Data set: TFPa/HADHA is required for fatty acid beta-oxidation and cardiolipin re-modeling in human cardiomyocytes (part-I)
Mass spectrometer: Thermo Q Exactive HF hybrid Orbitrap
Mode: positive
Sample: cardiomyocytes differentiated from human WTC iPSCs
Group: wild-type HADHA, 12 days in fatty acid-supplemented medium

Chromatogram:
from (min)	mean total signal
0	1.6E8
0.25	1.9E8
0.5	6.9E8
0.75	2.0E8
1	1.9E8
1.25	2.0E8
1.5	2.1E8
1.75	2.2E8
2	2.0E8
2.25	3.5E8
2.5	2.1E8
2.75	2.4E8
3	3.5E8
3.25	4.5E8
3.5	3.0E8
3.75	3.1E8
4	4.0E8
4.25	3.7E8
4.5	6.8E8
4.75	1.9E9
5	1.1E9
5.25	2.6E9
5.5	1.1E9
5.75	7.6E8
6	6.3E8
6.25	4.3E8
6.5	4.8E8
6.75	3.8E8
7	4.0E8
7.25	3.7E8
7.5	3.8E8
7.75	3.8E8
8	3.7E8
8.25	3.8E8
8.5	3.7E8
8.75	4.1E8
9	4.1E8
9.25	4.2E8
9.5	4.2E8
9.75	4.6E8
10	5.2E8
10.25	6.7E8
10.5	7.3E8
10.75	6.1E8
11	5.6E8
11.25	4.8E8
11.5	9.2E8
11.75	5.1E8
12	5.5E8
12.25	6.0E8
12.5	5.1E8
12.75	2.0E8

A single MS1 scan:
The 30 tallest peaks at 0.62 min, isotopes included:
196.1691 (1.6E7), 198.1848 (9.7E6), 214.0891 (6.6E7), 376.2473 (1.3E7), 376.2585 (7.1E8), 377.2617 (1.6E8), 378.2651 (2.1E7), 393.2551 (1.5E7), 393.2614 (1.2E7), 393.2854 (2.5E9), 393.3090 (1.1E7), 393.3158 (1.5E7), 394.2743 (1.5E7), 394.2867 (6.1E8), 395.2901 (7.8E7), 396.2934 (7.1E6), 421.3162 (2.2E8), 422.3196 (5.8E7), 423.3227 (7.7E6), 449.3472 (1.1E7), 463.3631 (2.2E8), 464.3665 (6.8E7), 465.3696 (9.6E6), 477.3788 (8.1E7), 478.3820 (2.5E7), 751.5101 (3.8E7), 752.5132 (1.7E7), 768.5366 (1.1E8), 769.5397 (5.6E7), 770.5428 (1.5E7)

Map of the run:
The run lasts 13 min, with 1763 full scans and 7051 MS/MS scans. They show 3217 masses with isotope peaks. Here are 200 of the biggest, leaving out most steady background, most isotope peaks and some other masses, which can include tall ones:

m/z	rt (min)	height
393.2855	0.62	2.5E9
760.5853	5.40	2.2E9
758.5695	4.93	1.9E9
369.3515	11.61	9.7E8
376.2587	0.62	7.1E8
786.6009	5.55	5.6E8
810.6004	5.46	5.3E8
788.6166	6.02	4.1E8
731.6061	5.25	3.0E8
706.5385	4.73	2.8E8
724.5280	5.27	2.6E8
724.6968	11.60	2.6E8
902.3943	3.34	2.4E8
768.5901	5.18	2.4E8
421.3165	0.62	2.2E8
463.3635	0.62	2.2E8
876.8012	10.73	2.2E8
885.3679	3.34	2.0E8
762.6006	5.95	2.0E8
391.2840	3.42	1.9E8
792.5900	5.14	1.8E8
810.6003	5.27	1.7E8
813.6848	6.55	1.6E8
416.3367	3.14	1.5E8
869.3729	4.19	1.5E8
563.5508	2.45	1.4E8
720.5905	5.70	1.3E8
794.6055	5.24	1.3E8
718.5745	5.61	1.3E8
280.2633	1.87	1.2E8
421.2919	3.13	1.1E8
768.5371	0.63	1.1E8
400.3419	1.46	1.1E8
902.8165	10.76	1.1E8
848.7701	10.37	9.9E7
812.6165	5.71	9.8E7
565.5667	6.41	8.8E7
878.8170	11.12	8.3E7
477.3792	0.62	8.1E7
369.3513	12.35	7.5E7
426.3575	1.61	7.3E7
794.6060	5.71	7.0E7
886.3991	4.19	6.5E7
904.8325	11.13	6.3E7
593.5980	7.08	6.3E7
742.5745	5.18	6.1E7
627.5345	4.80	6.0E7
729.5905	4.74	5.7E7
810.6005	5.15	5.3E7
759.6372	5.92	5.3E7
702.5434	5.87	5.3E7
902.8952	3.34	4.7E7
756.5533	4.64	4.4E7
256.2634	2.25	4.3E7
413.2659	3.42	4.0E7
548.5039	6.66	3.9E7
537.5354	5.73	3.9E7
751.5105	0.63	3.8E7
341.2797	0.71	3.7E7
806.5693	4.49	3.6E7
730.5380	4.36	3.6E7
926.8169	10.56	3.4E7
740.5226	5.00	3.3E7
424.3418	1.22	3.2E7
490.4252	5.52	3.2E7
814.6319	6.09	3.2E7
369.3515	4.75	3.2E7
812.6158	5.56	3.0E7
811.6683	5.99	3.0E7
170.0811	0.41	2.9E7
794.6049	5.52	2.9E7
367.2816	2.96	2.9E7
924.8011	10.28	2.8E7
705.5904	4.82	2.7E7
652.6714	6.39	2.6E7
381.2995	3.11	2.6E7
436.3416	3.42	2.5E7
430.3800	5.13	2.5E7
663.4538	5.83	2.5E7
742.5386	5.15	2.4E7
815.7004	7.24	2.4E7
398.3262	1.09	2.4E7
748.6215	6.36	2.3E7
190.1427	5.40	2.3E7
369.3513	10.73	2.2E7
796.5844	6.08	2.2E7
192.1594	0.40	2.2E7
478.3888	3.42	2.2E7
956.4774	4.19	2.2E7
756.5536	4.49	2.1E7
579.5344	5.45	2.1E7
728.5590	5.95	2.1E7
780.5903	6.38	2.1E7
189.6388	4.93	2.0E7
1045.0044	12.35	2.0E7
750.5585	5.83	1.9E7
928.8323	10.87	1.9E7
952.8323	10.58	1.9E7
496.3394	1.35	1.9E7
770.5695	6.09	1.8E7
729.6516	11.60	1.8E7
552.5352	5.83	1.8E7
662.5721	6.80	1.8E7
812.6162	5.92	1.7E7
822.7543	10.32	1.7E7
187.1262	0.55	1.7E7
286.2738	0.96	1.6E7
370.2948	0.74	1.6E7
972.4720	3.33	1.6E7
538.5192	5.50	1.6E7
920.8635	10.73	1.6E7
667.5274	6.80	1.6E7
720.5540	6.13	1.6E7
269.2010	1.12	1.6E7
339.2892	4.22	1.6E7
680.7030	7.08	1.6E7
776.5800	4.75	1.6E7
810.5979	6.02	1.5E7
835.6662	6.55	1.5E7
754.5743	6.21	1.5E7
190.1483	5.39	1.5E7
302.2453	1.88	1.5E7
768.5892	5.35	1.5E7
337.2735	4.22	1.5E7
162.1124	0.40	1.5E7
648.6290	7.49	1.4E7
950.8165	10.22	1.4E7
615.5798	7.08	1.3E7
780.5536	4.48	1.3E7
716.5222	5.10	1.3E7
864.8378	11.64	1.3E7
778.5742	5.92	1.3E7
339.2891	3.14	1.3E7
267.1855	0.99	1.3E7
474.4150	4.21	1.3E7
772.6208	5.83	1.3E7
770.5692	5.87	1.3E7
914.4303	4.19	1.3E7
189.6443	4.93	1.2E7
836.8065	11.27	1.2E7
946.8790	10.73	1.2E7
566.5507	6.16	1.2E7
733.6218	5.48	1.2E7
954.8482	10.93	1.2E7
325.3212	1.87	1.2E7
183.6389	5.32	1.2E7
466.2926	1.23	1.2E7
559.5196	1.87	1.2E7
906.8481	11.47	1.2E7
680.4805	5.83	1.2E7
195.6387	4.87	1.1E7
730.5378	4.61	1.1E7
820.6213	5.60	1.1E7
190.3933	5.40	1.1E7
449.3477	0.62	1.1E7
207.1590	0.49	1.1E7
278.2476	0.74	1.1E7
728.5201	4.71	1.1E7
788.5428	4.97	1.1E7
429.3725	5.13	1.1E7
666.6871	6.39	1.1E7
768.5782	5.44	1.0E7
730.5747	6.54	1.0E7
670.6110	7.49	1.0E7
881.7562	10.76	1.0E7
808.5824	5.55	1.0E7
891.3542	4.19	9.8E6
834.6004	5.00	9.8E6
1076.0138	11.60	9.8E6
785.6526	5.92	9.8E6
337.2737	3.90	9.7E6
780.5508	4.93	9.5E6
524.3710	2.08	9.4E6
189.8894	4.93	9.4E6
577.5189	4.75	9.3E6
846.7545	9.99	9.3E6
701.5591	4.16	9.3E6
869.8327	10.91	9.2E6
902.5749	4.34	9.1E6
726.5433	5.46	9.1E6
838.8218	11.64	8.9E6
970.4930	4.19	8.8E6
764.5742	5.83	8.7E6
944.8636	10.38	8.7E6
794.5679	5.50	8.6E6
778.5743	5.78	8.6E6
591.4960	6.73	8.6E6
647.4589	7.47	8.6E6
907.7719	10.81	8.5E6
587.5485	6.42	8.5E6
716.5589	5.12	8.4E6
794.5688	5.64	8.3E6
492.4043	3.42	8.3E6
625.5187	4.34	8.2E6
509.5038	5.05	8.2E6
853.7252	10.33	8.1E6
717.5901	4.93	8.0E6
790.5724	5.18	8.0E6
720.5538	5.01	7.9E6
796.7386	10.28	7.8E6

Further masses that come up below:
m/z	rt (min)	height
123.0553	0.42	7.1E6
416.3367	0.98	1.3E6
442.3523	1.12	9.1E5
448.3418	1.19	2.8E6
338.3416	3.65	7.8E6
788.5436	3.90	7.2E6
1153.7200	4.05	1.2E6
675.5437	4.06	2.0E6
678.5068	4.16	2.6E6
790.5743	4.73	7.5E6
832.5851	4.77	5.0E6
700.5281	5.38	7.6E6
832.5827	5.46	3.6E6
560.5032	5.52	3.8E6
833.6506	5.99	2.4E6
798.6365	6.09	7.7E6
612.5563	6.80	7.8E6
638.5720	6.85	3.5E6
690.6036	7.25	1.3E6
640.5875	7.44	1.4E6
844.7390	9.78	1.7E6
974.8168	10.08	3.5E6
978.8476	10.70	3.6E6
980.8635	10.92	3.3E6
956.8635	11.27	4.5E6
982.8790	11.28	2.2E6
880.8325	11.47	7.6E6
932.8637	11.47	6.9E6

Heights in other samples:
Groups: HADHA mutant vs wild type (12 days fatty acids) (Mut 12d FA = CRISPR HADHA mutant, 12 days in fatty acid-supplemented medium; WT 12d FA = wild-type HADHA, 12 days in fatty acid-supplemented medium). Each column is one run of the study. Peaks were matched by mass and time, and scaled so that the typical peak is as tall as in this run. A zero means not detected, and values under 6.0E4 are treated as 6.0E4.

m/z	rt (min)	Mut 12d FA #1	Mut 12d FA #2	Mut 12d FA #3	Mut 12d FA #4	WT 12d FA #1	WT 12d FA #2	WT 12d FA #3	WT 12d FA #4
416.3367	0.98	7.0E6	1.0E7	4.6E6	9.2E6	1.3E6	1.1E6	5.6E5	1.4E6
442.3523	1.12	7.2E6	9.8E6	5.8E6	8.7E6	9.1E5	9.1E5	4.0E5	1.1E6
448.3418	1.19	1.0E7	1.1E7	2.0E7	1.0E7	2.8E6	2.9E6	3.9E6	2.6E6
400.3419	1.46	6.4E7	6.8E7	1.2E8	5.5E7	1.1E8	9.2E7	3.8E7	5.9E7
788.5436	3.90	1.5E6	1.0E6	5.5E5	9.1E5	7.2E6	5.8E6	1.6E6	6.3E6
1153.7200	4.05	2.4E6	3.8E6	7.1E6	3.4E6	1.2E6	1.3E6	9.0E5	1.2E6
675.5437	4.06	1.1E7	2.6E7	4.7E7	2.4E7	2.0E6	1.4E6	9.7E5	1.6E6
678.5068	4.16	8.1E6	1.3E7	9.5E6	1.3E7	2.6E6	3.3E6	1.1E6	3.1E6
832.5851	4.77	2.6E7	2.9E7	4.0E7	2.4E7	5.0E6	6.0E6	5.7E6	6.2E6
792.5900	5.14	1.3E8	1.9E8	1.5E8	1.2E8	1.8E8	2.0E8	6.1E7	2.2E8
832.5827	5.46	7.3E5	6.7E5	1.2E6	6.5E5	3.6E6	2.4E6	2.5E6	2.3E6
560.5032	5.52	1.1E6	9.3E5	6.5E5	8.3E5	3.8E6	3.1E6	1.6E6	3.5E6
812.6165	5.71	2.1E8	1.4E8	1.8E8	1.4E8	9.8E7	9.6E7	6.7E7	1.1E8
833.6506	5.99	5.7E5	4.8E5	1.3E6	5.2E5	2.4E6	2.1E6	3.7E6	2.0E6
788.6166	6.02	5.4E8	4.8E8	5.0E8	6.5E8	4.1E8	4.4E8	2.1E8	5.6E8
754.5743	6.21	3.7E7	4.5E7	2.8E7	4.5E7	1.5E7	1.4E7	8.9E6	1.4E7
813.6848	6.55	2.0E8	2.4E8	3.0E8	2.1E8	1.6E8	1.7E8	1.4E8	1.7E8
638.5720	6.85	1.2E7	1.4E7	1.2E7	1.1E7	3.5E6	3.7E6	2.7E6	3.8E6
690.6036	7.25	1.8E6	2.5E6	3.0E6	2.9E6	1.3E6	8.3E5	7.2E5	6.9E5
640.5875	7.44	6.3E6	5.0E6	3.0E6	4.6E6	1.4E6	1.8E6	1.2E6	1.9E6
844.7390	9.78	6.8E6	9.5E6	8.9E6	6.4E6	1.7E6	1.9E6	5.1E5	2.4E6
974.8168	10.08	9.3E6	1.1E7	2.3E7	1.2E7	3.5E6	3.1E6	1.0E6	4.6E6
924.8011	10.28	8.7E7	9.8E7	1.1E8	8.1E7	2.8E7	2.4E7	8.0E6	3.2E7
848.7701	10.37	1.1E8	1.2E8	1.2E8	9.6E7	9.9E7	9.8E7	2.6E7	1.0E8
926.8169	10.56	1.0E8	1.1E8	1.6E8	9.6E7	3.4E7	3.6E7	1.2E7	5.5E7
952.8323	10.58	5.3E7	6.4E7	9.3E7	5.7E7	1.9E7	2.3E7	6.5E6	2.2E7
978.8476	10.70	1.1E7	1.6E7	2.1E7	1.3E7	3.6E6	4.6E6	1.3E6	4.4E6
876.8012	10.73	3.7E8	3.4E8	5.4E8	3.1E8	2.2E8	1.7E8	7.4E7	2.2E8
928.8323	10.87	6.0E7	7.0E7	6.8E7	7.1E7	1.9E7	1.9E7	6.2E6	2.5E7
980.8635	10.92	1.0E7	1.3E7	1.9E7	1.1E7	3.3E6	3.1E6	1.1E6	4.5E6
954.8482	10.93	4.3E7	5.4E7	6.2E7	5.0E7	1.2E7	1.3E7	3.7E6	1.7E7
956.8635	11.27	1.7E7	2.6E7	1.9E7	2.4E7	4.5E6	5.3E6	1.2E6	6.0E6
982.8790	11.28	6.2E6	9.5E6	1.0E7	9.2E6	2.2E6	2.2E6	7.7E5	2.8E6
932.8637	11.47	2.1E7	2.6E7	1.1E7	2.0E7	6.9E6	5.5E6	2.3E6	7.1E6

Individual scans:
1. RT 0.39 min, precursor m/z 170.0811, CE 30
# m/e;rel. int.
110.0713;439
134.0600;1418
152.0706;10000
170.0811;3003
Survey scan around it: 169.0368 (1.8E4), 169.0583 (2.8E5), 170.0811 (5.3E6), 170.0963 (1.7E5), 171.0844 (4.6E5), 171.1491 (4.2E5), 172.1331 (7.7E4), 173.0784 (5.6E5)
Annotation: [M+H]+ of C8H11NO3: pyridoxine, Cc1ncc(CO)c(CO)c1O. Likely class: Pyridines and derivatives.
Fragment ions: m/z 134.0600 C8H8NO+; m/z 152.0706 C8H10NO2+; m/z 170.0811 precursor
Candidates for C8H11NO3 [M+H]+, with the chance of each: 0.90 pyridoxine, Cc1ncc(CO)c(CO)c1O; 0.10 not listed

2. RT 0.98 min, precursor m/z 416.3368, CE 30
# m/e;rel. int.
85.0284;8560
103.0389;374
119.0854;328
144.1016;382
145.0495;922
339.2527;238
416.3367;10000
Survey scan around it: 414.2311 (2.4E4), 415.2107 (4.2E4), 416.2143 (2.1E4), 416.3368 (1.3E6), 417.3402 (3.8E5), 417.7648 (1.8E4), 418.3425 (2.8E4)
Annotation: Level 3: CAR 16:0;O | C23H45NO5 | [M+H]+.
Fragment ions: m/z 85.0284 C4H5O2+; m/z 103.0389 C4H7O3+; m/z 144.1016 C7H14NO2+; m/z 145.0495 C6H9O4+; m/z 416.3367 precursor

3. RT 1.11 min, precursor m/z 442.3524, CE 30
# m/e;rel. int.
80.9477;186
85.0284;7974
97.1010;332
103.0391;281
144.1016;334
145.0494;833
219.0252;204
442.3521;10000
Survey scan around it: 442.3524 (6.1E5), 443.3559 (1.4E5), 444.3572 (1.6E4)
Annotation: Level 3: CAR 18:1;O | C25H47NO5 | [M+H]+.
Fragment ions: m/z 85.0284 C4H5O2+; m/z 97.1010 C7H13+; m/z 144.1016 C7H14NO2+; m/z 145.0494 C6H9O4+; m/z 442.3521 precursor

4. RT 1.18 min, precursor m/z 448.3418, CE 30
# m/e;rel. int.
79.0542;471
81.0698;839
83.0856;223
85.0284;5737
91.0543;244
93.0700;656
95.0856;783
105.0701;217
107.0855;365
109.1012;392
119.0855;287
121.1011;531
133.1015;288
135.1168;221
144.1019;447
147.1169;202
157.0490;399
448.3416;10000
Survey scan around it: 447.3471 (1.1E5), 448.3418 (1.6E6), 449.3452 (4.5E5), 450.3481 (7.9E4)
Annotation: [M+H]+ of CAR 20:4, C27H45NO4; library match, given at the level the spectrum supports. The chain is known only by its carbons and double bonds.
Fragment ions: m/z 79.0542 C6H7+; m/z 81.0698 C6H9+; m/z 83.0856 C6H11+; m/z 85.0284 C4H5O2+; m/z 91.0543 C7H7+; m/z 93.0700 C7H9+; m/z 95.0856 C7H11+; m/z 105.0701 C8H9+; m/z 107.0855 C8H11+; m/z 109.1012 C8H13+; m/z 119.0855 C9H11+; m/z 121.1011 C9H13+; m/z 133.1015 C10H13+; m/z 135.1168 C10H15+; m/z 144.1019 C7H14NO2+; m/z 147.1169 C11H15+; m/z 157.0490 C7H9O4+; m/z 448.3416 precursor

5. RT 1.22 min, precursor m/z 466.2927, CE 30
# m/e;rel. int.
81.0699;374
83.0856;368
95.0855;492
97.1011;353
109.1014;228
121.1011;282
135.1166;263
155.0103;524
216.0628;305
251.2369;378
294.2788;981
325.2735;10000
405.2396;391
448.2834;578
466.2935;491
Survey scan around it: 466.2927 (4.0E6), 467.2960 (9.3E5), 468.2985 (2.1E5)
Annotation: Level 3: LPE 17:1 | C22H44NO7P | [M+H]+. Double-bond position and branching are not determined.
Fragment ions: m/z 95.0855 C7H11+; m/z 155.0103 C3H8O5P+; m/z 294.2788 C19H36NO+; m/z 325.2735 C20H37O3+; m/z 448.2834 C22H43NO6P+; m/z 466.2935 precursor

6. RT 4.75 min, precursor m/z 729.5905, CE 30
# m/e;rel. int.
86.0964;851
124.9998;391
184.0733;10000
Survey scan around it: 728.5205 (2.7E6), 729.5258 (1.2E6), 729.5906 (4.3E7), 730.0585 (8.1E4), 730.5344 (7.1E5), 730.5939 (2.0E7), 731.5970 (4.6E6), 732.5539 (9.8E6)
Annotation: Lipid SM 36:2;O2 (C41H81N2O6P, [M+H]+); chains and positions are not fixed.
Fragment ions: m/z 86.0964 C5H12N+; m/z 184.0733 C5H15NO4P+

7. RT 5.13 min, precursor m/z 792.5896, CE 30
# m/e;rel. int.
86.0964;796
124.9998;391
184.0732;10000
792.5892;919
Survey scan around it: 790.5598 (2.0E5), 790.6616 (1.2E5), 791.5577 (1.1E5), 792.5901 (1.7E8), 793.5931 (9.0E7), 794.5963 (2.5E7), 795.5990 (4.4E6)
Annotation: Lipid PC O-38:6 (C46H82NO7P, [M+H]+); chains and positions are not fixed.
Fragment ions: m/z 86.0964 C5H12N+; m/z 184.0732 C5H15NO4P+; m/z 792.5892 precursor

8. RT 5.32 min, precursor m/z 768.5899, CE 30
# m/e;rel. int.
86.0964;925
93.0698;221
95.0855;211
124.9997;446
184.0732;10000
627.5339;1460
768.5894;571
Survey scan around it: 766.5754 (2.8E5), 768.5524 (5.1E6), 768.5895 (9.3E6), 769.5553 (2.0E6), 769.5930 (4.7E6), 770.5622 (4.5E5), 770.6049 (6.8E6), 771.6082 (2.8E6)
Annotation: [M+H]+ of PC O-36:4, C44H82NO7P (rule-based lipid annotation).
Fragment ions: m/z 86.0964 C5H12N+; m/z 124.9997 C2H6O4P+; m/z 184.0732 C5H15NO4P+; m/z 627.5339 C41H71O4+; m/z 768.5894 precursor

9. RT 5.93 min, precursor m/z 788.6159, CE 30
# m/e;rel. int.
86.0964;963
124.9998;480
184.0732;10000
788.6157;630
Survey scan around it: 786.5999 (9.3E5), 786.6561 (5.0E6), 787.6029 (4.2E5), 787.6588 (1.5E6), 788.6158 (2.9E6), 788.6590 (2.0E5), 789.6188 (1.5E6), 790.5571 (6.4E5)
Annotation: Lipid PC 36:1 (C44H86NO8P, [M+H]+); chains and positions are not fixed.
Fragment ions: m/z 86.0964 C5H12N+; m/z 124.9998 C2H6O4P+; m/z 184.0732 C5H15NO4P+; m/z 788.6157 precursor

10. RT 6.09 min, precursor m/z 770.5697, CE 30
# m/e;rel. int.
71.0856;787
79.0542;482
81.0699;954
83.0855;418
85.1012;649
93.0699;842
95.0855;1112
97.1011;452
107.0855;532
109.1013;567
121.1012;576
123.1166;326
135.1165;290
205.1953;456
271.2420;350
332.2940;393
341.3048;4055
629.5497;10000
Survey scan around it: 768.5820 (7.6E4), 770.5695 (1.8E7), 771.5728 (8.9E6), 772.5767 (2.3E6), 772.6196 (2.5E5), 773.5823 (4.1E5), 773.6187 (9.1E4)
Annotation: [M+H]+ of PE 38:3, C43H80NO8P (rule-based lipid annotation).
Fragment ions: m/z 71.0856 C5H11+; m/z 79.0542 C6H7+; m/z 81.0699 C6H9+; m/z 83.0855 C6H11+; m/z 85.1012 C6H13+; m/z 93.0699 C7H9+; m/z 95.0855 C7H11+; m/z 97.1011 C7H13+; m/z 107.0855 C8H11+; m/z 109.1013 C8H13+; m/z 121.1012 C9H13+; m/z 205.1953 C15H25+; m/z 341.3048 C21H41O3+; m/z 629.5497 C41H73O4+

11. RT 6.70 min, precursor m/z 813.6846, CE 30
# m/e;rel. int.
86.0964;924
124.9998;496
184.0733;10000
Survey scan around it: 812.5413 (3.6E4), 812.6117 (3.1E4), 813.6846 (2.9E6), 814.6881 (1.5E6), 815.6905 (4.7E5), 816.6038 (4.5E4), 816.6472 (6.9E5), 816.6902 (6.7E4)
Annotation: Lipid SM 42:2;O2 (C47H93N2O6P, [M+H]+); chains and positions are not fixed.
Fragment ions: m/z 86.0964 C5H12N+; m/z 124.9998 C2H6O4P+; m/z 184.0733 C5H15NO4P+

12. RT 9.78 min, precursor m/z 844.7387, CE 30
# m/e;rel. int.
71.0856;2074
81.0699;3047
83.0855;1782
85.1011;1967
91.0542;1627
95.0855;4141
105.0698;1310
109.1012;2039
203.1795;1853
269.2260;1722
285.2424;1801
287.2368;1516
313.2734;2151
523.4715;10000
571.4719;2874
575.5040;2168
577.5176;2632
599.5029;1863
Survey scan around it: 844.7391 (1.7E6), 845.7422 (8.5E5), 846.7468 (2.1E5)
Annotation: Lipid: TG 50:4 (C53H94O6, [M+NH4]+).
Fragment ions: m/z 71.0856 C5H11+; m/z 81.0699 C6H9+; m/z 83.0855 C6H11+; m/z 85.1011 C6H13+; m/z 91.0542 C7H7+; m/z 95.0855 C7H11+; m/z 105.0698 C8H9+; m/z 109.1012 C8H13+; m/z 203.1795 C15H23+; m/z 269.2260 C20H29+; m/z 285.2424 C17H33O3+; m/z 287.2368 C20H31O+; m/z 313.2734 C19H37O3+; m/z 523.4715 C33H63O4+; m/z 571.4719 C37H63O4+; m/z 575.5040 C37H67O4+; m/z 577.5176 C37H69O4+; m/z 599.5029 C39H67O4+

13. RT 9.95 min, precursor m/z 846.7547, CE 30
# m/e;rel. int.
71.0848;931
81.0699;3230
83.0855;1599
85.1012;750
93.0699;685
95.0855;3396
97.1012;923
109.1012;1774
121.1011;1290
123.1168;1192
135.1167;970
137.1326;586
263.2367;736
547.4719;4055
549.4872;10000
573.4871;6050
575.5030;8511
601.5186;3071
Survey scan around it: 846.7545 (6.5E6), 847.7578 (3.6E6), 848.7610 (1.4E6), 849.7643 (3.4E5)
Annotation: Lipid: TG 50:3 (C53H96O6, [M+NH4]+).
Fragment ions: m/z 71.0848 C5H11+; m/z 81.0699 C6H9+; m/z 83.0855 C6H11+; m/z 85.1012 C6H13+; m/z 93.0699 C7H9+; m/z 95.0855 C7H11+; m/z 97.1012 C7H13+; m/z 109.1012 C8H13+; m/z 121.1011 C9H13+; m/z 123.1168 C9H15+; m/z 135.1167 C10H15+; m/z 137.1326 C10H17+; m/z 263.2367 C18H31O+; m/z 547.4719 C35H63O4+; m/z 549.4872 C35H65O4+; m/z 573.4871 C37H65O4+; m/z 575.5030 C37H67O4+; m/z 601.5186 C39H69O4+

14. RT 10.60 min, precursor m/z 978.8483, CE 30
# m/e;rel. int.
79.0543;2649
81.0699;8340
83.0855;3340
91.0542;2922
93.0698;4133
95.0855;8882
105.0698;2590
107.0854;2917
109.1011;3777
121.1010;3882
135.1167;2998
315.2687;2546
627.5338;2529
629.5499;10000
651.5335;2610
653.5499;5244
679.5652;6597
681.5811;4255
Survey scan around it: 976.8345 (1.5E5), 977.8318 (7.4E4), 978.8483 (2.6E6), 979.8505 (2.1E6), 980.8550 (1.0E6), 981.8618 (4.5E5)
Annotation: triacylglycerol; TG 60:7; C63H108O6; [M+NH4]+. Sum composition; the individual chains are not resolved.
Fragment ions: m/z 79.0543 C6H7+; m/z 81.0699 C6H9+; m/z 83.0855 C6H11+; m/z 91.0542 C7H7+; m/z 93.0698 C7H9+; m/z 95.0855 C7H11+; m/z 105.0698 C8H9+; m/z 107.0854 C8H11+; m/z 109.1011 C8H13+; m/z 121.1010 C9H13+; m/z 135.1167 C10H15+; m/z 315.2687 C22H35O+; m/z 627.5338 C41H71O4+; m/z 629.5499 C41H73O4+; m/z 651.5335 C43H71O4+; m/z 653.5499 C43H73O4+; m/z 679.5652 C45H75O4+; m/z 681.5811 C45H77O4+

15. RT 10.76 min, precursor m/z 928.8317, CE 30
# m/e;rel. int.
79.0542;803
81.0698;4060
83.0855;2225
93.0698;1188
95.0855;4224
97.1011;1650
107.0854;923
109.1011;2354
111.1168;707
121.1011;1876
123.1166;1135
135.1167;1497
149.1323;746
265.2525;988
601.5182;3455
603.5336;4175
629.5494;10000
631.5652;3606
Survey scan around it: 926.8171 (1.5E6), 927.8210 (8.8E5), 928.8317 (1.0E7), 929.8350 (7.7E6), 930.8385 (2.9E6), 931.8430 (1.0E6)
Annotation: [M+NH4]+ of TG 56:4, C59H106O6 (rule-based lipid annotation).
Fragment ions: m/z 79.0542 C6H7+; m/z 81.0698 C6H9+; m/z 83.0855 C6H11+; m/z 93.0698 C7H9+; m/z 95.0855 C7H11+; m/z 97.1011 C7H13+; m/z 107.0854 C8H11+; m/z 109.1011 C8H13+; m/z 111.1168 C8H15+; m/z 121.1011 C9H13+; m/z 123.1166 C9H15+; m/z 135.1167 C10H15+; m/z 149.1323 C11H17+; m/z 265.2525 C18H33O+; m/z 601.5182 C39H69O4+; m/z 603.5336 C39H71O4+; m/z 629.5494 C41H73O4+; m/z 631.5652 C41H75O4+

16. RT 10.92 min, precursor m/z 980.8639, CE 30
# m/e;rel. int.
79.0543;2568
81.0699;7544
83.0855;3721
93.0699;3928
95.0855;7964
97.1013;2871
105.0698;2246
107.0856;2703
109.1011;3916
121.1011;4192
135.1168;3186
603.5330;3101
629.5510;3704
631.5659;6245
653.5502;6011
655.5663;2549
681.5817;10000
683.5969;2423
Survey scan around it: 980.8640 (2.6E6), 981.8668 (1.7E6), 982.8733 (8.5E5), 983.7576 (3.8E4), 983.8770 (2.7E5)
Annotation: Level 3: TG 60:6 | C63H110O6 | [M+NH4]+.
Fragment ions: m/z 79.0543 C6H7+; m/z 81.0699 C6H9+; m/z 83.0855 C6H11+; m/z 93.0699 C7H9+; m/z 95.0855 C7H11+; m/z 97.1013 C7H13+; m/z 105.0698 C8H9+; m/z 107.0856 C8H11+; m/z 109.1011 C8H13+; m/z 121.1011 C9H13+; m/z 135.1168 C10H15+; m/z 603.5330 C39H71O4+; m/z 629.5510 C41H73O4+; m/z 631.5659 C41H75O4+; m/z 653.5502 C43H73O4+; m/z 655.5663 C43H75O4+; m/z 681.5817 C45H77O4+; m/z 683.5969 C45H79O4+

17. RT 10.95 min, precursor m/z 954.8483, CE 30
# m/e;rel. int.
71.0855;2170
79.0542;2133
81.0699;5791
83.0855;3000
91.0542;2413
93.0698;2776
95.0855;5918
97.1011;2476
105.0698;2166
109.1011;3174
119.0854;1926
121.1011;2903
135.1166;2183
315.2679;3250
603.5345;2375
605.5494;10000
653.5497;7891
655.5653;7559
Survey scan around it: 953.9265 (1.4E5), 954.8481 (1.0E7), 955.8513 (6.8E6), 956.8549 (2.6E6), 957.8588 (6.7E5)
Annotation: [M+NH4]+ of TG 58:5, C61H108O6 (rule-based lipid annotation).
Fragment ions: m/z 71.0855 C5H11+; m/z 79.0542 C6H7+; m/z 81.0699 C6H9+; m/z 83.0855 C6H11+; m/z 91.0542 C7H7+; m/z 93.0698 C7H9+; m/z 95.0855 C7H11+; m/z 97.1011 C7H13+; m/z 105.0698 C8H9+; m/z 109.1011 C8H13+; m/z 119.0854 C9H11+; m/z 121.1011 C9H13+; m/z 135.1166 C10H15+; m/z 315.2679 C22H35O+; m/z 603.5345 C39H71O4+; m/z 605.5494 C39H73O4+; m/z 653.5497 C43H73O4+; m/z 655.5653 C43H75O4+

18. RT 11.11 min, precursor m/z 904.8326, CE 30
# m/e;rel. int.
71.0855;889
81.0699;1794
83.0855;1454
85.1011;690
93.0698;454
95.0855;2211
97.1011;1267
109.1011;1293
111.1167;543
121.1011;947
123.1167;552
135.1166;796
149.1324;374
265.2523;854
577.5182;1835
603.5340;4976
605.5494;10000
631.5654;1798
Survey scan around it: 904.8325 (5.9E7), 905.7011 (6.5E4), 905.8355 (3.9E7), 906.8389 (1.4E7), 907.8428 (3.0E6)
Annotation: Level 3: TG 54:2 | C57H106O6 | [M+NH4]+.
Fragment ions: m/z 71.0855 C5H11+; m/z 81.0699 C6H9+; m/z 83.0855 C6H11+; m/z 85.1011 C6H13+; m/z 93.0698 C7H9+; m/z 95.0855 C7H11+; m/z 97.1011 C7H13+; m/z 109.1011 C8H13+; m/z 111.1167 C8H15+; m/z 121.1011 C9H13+; m/z 123.1167 C9H15+; m/z 135.1166 C10H15+; m/z 265.2523 C18H33O+; m/z 577.5182 C37H69O4+; m/z 603.5340 C39H71O4+; m/z 605.5494 C39H73O4+; m/z 631.5654 C41H75O4+

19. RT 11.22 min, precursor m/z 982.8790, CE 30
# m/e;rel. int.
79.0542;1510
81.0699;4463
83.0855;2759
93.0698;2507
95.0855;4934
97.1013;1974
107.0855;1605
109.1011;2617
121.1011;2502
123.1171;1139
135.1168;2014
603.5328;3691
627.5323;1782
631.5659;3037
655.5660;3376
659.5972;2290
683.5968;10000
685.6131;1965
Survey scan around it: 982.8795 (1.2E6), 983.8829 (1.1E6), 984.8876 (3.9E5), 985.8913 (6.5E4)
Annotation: [M+NH4]+ of TG 60:5, C63H112O6 (rule-based lipid annotation).
Fragment ions: m/z 79.0542 C6H7+; m/z 81.0699 C6H9+; m/z 83.0855 C6H11+; m/z 93.0698 C7H9+; m/z 95.0855 C7H11+; m/z 97.1013 C7H13+; m/z 107.0855 C8H11+; m/z 109.1011 C8H13+; m/z 121.1011 C9H13+; m/z 123.1171 C9H15+; m/z 135.1168 C10H15+; m/z 603.5328 C39H71O4+; m/z 631.5659 C41H75O4+; m/z 655.5660 C43H75O4+; m/z 659.5972 C43H79O4+; m/z 683.5968 C45H79O4+; m/z 685.6131 C45H81O4+

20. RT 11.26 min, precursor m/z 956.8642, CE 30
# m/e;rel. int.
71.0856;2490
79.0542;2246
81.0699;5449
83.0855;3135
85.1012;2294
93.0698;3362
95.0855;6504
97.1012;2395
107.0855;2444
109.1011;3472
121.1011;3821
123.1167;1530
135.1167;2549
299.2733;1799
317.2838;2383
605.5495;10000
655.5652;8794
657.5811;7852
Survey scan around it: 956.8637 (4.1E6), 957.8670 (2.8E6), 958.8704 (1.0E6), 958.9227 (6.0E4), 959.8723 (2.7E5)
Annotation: [M+NH4]+ of TG 58:4, C61H110O6 (rule-based lipid annotation). Only the total of carbons and double bonds is known.
Fragment ions: m/z 71.0856 C5H11+; m/z 79.0542 C6H7+; m/z 81.0699 C6H9+; m/z 83.0855 C6H11+; m/z 85.1012 C6H13+; m/z 93.0698 C7H9+; m/z 95.0855 C7H11+; m/z 97.1012 C7H13+; m/z 107.0855 C8H11+; m/z 109.1011 C8H13+; m/z 121.1011 C9H13+; m/z 123.1167 C9H15+; m/z 135.1167 C10H15+; m/z 299.2733 C22H35+; m/z 317.2838 C22H37O+; m/z 605.5495 C39H73O4+; m/z 655.5652 C43H75O4+; m/z 657.5811 C43H77O4+

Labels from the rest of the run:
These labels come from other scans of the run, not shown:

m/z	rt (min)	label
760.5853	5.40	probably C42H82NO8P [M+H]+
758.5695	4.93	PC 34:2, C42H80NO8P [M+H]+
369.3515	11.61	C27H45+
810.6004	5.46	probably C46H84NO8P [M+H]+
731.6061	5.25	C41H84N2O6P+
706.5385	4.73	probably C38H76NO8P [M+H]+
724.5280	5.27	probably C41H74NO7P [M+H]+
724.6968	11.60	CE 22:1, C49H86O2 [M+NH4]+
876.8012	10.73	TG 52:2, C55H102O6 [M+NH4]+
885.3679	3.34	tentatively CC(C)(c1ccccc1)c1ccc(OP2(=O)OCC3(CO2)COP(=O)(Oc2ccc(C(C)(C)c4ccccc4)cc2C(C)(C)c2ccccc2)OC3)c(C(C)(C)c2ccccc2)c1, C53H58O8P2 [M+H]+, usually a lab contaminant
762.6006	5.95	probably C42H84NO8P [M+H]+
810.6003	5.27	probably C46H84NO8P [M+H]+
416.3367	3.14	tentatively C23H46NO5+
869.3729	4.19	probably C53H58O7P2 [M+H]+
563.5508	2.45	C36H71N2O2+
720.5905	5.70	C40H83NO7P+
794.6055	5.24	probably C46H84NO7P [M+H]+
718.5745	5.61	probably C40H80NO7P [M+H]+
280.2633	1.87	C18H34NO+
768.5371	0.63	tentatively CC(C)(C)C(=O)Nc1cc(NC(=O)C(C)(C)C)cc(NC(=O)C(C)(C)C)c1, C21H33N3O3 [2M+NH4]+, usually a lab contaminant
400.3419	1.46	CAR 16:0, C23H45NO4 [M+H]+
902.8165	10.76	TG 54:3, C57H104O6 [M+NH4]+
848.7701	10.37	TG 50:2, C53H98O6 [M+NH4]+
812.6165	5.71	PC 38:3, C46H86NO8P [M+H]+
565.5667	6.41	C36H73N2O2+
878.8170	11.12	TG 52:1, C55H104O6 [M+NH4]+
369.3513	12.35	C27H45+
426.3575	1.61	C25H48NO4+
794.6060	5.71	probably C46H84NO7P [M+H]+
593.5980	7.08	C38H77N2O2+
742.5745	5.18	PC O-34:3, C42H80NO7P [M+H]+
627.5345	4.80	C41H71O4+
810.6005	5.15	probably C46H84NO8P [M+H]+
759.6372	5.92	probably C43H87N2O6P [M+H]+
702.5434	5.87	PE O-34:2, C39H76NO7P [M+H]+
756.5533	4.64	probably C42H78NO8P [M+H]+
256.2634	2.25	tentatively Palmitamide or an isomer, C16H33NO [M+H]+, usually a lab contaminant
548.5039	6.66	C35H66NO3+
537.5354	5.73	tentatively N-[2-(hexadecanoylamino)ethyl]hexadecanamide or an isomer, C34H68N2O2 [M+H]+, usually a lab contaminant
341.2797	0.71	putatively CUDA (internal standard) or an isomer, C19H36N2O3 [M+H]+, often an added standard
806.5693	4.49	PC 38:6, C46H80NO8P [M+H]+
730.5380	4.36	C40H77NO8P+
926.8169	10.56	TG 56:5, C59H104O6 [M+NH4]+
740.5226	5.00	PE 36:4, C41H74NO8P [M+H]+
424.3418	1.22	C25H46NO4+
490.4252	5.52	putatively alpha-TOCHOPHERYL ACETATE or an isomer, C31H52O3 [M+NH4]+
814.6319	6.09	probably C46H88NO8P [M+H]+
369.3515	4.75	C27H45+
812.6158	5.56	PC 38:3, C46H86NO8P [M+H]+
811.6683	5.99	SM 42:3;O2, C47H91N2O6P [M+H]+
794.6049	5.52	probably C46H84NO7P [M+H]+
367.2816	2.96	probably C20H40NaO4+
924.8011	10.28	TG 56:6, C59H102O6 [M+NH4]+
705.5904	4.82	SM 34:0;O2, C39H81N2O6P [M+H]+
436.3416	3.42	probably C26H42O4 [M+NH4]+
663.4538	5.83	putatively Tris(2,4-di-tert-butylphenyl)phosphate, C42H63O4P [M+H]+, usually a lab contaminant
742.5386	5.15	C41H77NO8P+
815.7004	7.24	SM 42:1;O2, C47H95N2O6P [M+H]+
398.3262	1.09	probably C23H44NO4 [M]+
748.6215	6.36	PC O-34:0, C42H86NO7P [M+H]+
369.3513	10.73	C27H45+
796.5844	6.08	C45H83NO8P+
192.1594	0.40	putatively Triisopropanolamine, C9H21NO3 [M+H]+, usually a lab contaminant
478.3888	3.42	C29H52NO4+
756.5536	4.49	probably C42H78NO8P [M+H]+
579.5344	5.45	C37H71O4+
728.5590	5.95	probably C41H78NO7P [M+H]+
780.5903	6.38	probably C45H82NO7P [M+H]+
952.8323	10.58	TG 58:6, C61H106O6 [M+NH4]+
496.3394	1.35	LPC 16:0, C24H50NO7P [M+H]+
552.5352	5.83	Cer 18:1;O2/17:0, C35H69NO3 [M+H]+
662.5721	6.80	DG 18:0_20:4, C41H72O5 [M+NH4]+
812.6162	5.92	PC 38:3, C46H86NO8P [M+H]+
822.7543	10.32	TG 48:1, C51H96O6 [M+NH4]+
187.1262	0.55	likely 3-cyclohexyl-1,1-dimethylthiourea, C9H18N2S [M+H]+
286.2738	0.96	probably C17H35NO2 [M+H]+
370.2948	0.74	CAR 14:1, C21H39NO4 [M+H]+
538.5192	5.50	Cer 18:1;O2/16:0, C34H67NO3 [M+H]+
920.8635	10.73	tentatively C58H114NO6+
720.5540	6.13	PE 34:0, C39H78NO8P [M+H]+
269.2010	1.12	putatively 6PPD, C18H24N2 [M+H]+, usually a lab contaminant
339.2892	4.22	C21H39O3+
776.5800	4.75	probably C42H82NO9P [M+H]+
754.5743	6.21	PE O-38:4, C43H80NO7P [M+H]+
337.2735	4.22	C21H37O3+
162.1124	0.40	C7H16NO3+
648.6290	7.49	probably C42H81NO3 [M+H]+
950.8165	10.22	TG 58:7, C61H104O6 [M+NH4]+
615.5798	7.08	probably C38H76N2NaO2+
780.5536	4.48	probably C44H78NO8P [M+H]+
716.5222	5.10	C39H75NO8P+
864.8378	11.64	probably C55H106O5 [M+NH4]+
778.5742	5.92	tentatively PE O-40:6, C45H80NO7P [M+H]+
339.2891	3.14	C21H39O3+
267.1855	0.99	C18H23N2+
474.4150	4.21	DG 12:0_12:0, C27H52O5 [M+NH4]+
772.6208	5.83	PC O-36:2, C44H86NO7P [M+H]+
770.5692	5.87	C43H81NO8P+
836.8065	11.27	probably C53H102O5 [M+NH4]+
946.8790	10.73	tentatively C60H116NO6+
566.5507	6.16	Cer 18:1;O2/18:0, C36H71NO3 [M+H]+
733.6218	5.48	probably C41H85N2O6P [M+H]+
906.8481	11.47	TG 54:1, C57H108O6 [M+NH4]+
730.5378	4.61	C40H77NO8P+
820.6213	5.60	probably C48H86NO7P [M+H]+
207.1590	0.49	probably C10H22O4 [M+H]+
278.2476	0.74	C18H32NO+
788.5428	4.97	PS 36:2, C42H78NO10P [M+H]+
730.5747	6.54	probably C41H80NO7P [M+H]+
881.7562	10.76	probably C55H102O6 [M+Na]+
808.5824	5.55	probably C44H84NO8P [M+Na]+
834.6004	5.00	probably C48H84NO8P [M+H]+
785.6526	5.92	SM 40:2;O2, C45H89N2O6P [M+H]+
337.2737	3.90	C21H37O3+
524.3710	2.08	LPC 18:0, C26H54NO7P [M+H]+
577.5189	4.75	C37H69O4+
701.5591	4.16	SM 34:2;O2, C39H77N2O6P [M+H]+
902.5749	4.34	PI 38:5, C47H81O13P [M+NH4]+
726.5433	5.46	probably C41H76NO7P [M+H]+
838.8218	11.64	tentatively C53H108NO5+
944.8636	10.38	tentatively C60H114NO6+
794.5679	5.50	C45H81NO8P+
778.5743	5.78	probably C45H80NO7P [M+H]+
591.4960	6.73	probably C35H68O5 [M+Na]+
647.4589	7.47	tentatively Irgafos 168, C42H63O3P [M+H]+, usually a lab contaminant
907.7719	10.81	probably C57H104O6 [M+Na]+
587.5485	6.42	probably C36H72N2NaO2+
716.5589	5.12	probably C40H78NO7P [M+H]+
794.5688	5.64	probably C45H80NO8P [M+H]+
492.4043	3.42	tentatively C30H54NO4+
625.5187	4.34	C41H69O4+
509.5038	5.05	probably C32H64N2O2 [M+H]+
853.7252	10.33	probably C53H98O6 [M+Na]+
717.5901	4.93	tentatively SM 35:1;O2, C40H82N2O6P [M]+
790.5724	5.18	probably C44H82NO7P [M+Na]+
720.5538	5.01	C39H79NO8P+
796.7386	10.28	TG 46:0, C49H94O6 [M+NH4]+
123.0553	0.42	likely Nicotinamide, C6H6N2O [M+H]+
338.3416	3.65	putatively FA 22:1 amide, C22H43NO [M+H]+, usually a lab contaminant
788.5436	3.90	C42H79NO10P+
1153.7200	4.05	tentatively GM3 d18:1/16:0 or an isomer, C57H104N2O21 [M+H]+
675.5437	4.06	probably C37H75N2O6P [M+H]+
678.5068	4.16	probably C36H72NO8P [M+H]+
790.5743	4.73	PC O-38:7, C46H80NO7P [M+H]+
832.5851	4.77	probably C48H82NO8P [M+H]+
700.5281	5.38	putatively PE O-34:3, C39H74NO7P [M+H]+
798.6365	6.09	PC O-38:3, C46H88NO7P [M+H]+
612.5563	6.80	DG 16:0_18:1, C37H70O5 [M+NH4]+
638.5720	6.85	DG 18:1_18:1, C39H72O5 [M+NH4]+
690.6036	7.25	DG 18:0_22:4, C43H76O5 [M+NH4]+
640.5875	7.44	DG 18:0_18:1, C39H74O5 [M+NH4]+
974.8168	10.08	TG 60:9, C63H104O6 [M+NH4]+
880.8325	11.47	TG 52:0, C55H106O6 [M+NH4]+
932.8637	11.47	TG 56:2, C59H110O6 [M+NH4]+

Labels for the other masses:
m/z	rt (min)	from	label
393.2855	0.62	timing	probably [M+NH4]+ of the molecule that gives 768.5371 (C21H33N3O3), usually a lab contaminant
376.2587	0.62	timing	probably [M+H]+ of the molecule that gives 768.5371 (C21H33N3O3), usually a lab contaminant
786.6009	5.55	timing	probably [M+H]+ of the molecule that gives 808.5824 (C44H84NO8P)
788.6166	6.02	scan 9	PC 36:1, C44H86NO8P [M+H]+
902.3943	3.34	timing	probably [M+NH4]+ of the molecule that gives 885.3679 (C53H58O8P2), usually a lab contaminant
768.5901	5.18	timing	probably [M+H]+ of the molecule that gives 790.5724 (C44H82NO7P)
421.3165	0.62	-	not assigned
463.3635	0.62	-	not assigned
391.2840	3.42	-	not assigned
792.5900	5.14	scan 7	PC O-38:6, C46H82NO7P [M+H]+
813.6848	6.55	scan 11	SM 42:2;O2, C47H93N2O6P [M+H]+
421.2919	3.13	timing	probably [M+Na]+ of the molecule that gives 416.3367 (tentatively C23H42O5)
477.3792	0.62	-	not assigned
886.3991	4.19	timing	probably [M+NH4]+ of the molecule that gives 869.3729 (C53H58O7P2)
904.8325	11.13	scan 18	TG 54:2, C57H106O6 [M+NH4]+
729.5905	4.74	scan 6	SM 36:2;O2, C41H81N2O6P [M+H]+
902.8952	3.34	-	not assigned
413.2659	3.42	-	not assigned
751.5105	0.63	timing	probably [2M+H]+ of the molecule that gives 768.5371 (C21H33N3O3), usually a lab contaminant
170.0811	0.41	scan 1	pyridoxine, C8H11NO3 [M+H]+
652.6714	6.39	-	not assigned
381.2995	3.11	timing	probably [M+H-H2O]+ of the molecule that gives 416.3367 (tentatively C23H42O5)
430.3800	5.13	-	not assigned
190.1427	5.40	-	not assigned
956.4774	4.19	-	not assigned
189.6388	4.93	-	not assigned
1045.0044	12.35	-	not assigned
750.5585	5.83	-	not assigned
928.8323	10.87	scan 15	TG 56:4, C59H106O6 [M+NH4]+
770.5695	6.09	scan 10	PE 38:3, C43H80NO8P [M+H]+
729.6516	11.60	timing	probably [M+Na]+ of the molecule that gives 724.6968 (CE 22:1)
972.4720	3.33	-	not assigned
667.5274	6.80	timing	probably [M+Na]+ of the molecule that gives 662.5721 (DG 18:0_20:4)
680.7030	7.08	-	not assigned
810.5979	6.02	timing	probably [M+Na]+ of the molecule that gives 788.6166 (PC 36:1)
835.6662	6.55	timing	probably [M+Na]+ of the molecule that gives 813.6848 (SM 42:2;O2)
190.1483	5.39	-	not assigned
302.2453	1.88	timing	probably [M+Na]+ of the molecule that gives 280.2633 (C18H33NO)
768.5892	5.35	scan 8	PC O-36:4, C44H82NO7P [M+H]+
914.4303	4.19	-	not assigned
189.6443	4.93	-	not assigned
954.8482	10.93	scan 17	TG 58:5, C61H108O6 [M+NH4]+
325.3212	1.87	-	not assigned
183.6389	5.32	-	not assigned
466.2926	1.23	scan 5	LPE 17:1, C22H44NO7P [M+H]+
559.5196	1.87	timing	probably [2M+H]+ of the molecule that gives 280.2633 (C18H33NO)
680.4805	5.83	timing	probably [M+NH4]+ of the molecule that gives 663.4538 (putatively Tris(2,4-di-tert-butylphenyl)phosphate), usually a lab contaminant
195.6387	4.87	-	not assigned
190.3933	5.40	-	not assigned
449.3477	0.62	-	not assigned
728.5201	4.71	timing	probably [M+Na]+ of the molecule that gives 706.5385 (C38H76NO8P)
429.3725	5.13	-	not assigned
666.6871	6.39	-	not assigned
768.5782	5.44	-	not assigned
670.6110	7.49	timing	probably [M+Na]+ of the molecule that gives 648.6290 (C42H81NO3)
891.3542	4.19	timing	probably [M+Na]+ of the molecule that gives 869.3729 (C53H58O7P2)
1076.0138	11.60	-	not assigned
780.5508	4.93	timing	probably [M+Na]+ of the molecule that gives 758.5695 (PC 34:2)
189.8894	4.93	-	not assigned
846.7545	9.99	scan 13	TG 50:3, C53H96O6 [M+NH4]+
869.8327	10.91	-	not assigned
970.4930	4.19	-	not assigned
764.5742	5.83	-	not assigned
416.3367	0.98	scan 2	CAR 16:0;O, C23H45NO5 [M+H]+
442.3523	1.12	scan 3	CAR 18:1;O, C25H47NO5 [M+H]+
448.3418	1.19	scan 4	putatively CAR 20:4, C27H45NO4 [M+H]+
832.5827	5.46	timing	probably [M+Na]+ of the molecule that gives 810.6004 (C46H84NO8P)
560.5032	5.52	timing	probably [M+Na]+ of the molecule that gives 538.5192 (Cer 18:1;O2/16:0)
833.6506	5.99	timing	probably [M+Na]+ of the molecule that gives 811.6683 (SM 42:3;O2)
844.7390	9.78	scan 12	TG 50:4, C53H94O6 [M+NH4]+
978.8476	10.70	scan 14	TG 60:7, C63H108O6 [M+NH4]+
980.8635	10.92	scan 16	TG 60:6, C63H110O6 [M+NH4]+
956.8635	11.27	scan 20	TG 58:4, C61H110O6 [M+NH4]+
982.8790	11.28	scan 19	TG 60:5, C63H112O6 [M+NH4]+

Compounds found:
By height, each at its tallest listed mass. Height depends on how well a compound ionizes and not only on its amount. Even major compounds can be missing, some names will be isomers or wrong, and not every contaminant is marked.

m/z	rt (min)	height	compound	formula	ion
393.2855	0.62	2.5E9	tentatively CC(C)(C)C(=O)Nc1cc(NC(=O)C(C)(C)C)cc(NC(=O)C(C)(C)C)c1, usually a lab contaminant	C21H33N3O3	probably [M+NH4]+
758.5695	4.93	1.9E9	PC 34:2	C42H80NO8P	[M+H]+
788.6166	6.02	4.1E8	PC 36:1	C44H86NO8P	[M+H]+
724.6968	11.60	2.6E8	CE 22:1	C49H86O2	[M+NH4]+
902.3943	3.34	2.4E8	tentatively CC(C)(c1ccccc1)c1ccc(OP2(=O)OCC3(CO2)COP(=O)(Oc2ccc(C(C)(C)c4ccccc4)cc2C(C)(C)c2ccccc2)OC3)c(C(C)(C)c2ccccc2)c1, usually a lab contaminant	C53H58O8P2	probably [M+NH4]+
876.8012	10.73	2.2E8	TG 52:2	C55H102O6	[M+NH4]+
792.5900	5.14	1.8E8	PC O-38:6	C46H82NO7P	[M+H]+
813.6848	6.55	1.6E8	SM 42:2;O2	C47H93N2O6P	[M+H]+
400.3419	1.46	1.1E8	CAR 16:0	C23H45NO4	[M+H]+
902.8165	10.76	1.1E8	TG 54:3	C57H104O6	[M+NH4]+
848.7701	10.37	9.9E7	TG 50:2	C53H98O6	[M+NH4]+
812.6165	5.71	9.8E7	PC 38:3	C46H86NO8P	[M+H]+
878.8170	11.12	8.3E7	TG 52:1	C55H104O6	[M+NH4]+
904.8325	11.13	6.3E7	TG 54:2	C57H106O6	[M+NH4]+
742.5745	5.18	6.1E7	PC O-34:3	C42H80NO7P	[M+H]+
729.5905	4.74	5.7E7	SM 36:2;O2	C41H81N2O6P	[M+H]+
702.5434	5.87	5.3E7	PE O-34:2	C39H76NO7P	[M+H]+
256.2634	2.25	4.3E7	tentatively Palmitamide or an isomer, usually a lab contaminant	C16H33NO	[M+H]+
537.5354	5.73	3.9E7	tentatively N-[2-(hexadecanoylamino)ethyl]hexadecanamide or an isomer, usually a lab contaminant	C34H68N2O2	[M+H]+
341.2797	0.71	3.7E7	putatively CUDA (internal standard) or an isomer, often an added standard	C19H36N2O3	[M+H]+
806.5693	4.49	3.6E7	PC 38:6	C46H80NO8P	[M+H]+
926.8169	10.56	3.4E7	TG 56:5	C59H104O6	[M+NH4]+
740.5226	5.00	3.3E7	PE 36:4	C41H74NO8P	[M+H]+
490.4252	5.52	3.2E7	putatively alpha-TOCHOPHERYL ACETATE or an isomer	C31H52O3	[M+NH4]+
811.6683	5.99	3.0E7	SM 42:3;O2	C47H91N2O6P	[M+H]+
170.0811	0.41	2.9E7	pyridoxine	C8H11NO3	[M+H]+
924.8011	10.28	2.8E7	TG 56:6	C59H102O6	[M+NH4]+
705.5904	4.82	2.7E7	SM 34:0;O2	C39H81N2O6P	[M+H]+
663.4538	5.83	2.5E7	putatively Tris(2,4-di-tert-butylphenyl)phosphate, usually a lab contaminant	C42H63O4P	[M+H]+
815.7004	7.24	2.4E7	SM 42:1;O2	C47H95N2O6P	[M+H]+
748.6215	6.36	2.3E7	PC O-34:0	C42H86NO7P	[M+H]+
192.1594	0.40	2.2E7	putatively Triisopropanolamine, usually a lab contaminant	C9H21NO3	[M+H]+
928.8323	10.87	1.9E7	TG 56:4	C59H106O6	[M+NH4]+
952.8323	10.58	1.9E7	TG 58:6	C61H106O6	[M+NH4]+
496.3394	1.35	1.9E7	LPC 16:0	C24H50NO7P	[M+H]+
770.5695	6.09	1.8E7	PE 38:3	C43H80NO8P	[M+H]+
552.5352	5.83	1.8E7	Cer 18:1;O2/17:0	C35H69NO3	[M+H]+
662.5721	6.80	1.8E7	DG 18:0_20:4	C41H72O5	[M+NH4]+
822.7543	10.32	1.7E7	TG 48:1	C51H96O6	[M+NH4]+
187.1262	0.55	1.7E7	likely 3-cyclohexyl-1,1-dimethylthiourea	C9H18N2S	[M+H]+
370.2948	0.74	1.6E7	CAR 14:1	C21H39NO4	[M+H]+
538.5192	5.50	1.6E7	Cer 18:1;O2/16:0	C34H67NO3	[M+H]+
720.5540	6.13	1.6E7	PE 34:0	C39H78NO8P	[M+H]+
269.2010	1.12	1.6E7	putatively 6PPD, usually a lab contaminant	C18H24N2	[M+H]+
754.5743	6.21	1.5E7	PE O-38:4	C43H80NO7P	[M+H]+
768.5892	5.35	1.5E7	PC O-36:4	C44H82NO7P	[M+H]+
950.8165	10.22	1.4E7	TG 58:7	C61H104O6	[M+NH4]+
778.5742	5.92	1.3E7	tentatively PE O-40:6	C45H80NO7P	[M+H]+
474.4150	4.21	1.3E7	DG 12:0_12:0	C27H52O5	[M+NH4]+
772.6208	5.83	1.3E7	PC O-36:2	C44H86NO7P	[M+H]+
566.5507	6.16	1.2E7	Cer 18:1;O2/18:0	C36H71NO3	[M+H]+
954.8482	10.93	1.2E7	TG 58:5	C61H108O6	[M+NH4]+
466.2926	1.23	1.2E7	LPE 17:1	C22H44NO7P	[M+H]+
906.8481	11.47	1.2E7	TG 54:1	C57H108O6	[M+NH4]+
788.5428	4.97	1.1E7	PS 36:2	C42H78NO10P	[M+H]+
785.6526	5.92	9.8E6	SM 40:2;O2	C45H89N2O6P	[M+H]+
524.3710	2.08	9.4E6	LPC 18:0	C26H54NO7P	[M+H]+
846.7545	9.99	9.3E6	TG 50:3	C53H96O6	[M+NH4]+
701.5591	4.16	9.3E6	SM 34:2;O2	C39H77N2O6P	[M+H]+
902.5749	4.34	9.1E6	PI 38:5	C47H81O13P	[M+NH4]+
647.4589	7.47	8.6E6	tentatively Irgafos 168, usually a lab contaminant	C42H63O3P	[M+H]+
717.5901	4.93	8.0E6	tentatively SM 35:1;O2	C40H82N2O6P	[M]+
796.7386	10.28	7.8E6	TG 46:0	C49H94O6	[M+NH4]+
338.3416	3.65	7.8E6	putatively FA 22:1 amide, usually a lab contaminant	C22H43NO	[M+H]+
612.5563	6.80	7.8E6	DG 16:0_18:1	C37H70O5	[M+NH4]+
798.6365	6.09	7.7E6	PC O-38:3	C46H88NO7P	[M+H]+
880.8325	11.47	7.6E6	TG 52:0	C55H106O6	[M+NH4]+
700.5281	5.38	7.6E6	putatively PE O-34:3	C39H74NO7P	[M+H]+
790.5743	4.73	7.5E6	PC O-38:7	C46H80NO7P	[M+H]+
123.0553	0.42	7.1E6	likely Nicotinamide	C6H6N2O	[M+H]+

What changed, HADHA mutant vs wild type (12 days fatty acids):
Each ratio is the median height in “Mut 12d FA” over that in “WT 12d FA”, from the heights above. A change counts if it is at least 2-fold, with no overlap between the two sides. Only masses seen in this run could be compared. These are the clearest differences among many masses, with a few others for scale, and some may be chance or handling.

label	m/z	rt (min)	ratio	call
probably C37H75N2O6P [M+H]+	675.5437	4.06	17	more in Mut 12d FA
CAR 18:1;O, C25H47NO5 [M+H]+	442.3523	1.12	8.7	more in Mut 12d FA
CAR 16:0;O, C23H45NO5 [M+H]+	416.3367	0.98	6.8	more in Mut 12d FA
probably C48H82NO8P [M+H]+	832.5851	4.77	4.7	more in Mut 12d FA
TG 58:4, C61H110O6 [M+NH4]+	956.8635	11.27	4.4	more in Mut 12d FA
TG 50:4, C53H94O6 [M+NH4]+	844.7390	9.78	4.4	more in Mut 12d FA
TG 60:5, C63H112O6 [M+NH4]+	982.8790	11.28	4.2	more in Mut 12d FA
TG 58:5, C61H108O6 [M+NH4]+	954.8482	10.93	4.2	more in Mut 12d FA
probably C36H72NO8P [M+H]+	678.5068	4.16	3.9	more in Mut 12d FA
TG 60:6, C63H110O6 [M+NH4]+	980.8635	10.92	3.8	more in Mut 12d FA
putatively CAR 20:4, C27H45NO4 [M+H]+	448.3418	1.19	3.7	more in Mut 12d FA
TG 56:4, C59H106O6 [M+NH4]+	928.8323	10.87	3.6	more in Mut 12d FA
TG 60:7, C63H108O6 [M+NH4]+	978.8476	10.70	3.6	more in Mut 12d FA
TG 56:6, C59H102O6 [M+NH4]+	924.8011	10.28	3.6	more in Mut 12d FA
TG 60:9, C63H104O6 [M+NH4]+	974.8168	10.08	3.5	more in Mut 12d FA
DG 18:0_22:4, C43H76O5 [M+NH4]+	690.6036	7.25	3.5	more in Mut 12d FA
DG 18:1_18:1, C39H72O5 [M+NH4]+	638.5720	6.85	3.3	more in Mut 12d FA
TG 56:2, C59H110O6 [M+NH4]+	932.8637	11.47	3.3	more in Mut 12d FA
TG 56:5, C59H104O6 [M+NH4]+	926.8169	10.56	3	more in Mut 12d FA
DG 18:0_18:1, C39H74O5 [M+NH4]+	640.5875	7.44	3	more in Mut 12d FA
tentatively GM3 d18:1/16:0 or an isomer, C57H104N2O21 [M+H]+	1153.7200	4.05	3	more in Mut 12d FA
TG 58:6, C61H106O6 [M+NH4]+	952.8323	10.58	3	more in Mut 12d FA
PE O-38:4, C43H80NO7P [M+H]+	754.5743	6.21	2.9	more in Mut 12d FA
TG 52:2, C55H102O6 [M+NH4]+	876.8012	10.73	1.8	not clearly different
PC 38:3, C46H86NO8P [M+H]+	812.6165	5.71	1.6	not clearly different
SM 42:2;O2, C47H93N2O6P [M+H]+	813.6848	6.55	1.4	not clearly different
PC 36:1, C44H86NO8P [M+H]+	788.6166	6.02	1.2	not clearly different
TG 50:2, C53H98O6 [M+NH4]+	848.7701	10.37	1.2	not clearly different
CAR 16:0, C23H45NO4 [M+H]+	400.3419	1.46	0.87	not clearly different
PC O-38:6, C46H82NO7P [M+H]+	792.5900	5.14	0.74	not clearly different
probably [M+Na]+ of the molecule that gives 810.6004 (C46H84NO8P)	832.5827	5.46	0.29	less in Mut 12d FA
probably [M+Na]+ of the molecule that gives 538.5192 (Cer 18:1;O2/16:0)	560.5032	5.52	0.27	less in Mut 12d FA
probably [M+Na]+ of the molecule that gives 811.6683 (SM 42:3;O2)	833.6506	5.99	0.24	less in Mut 12d FA
C42H79NO10P+	788.5436	3.90	0.16	less in Mut 12d FA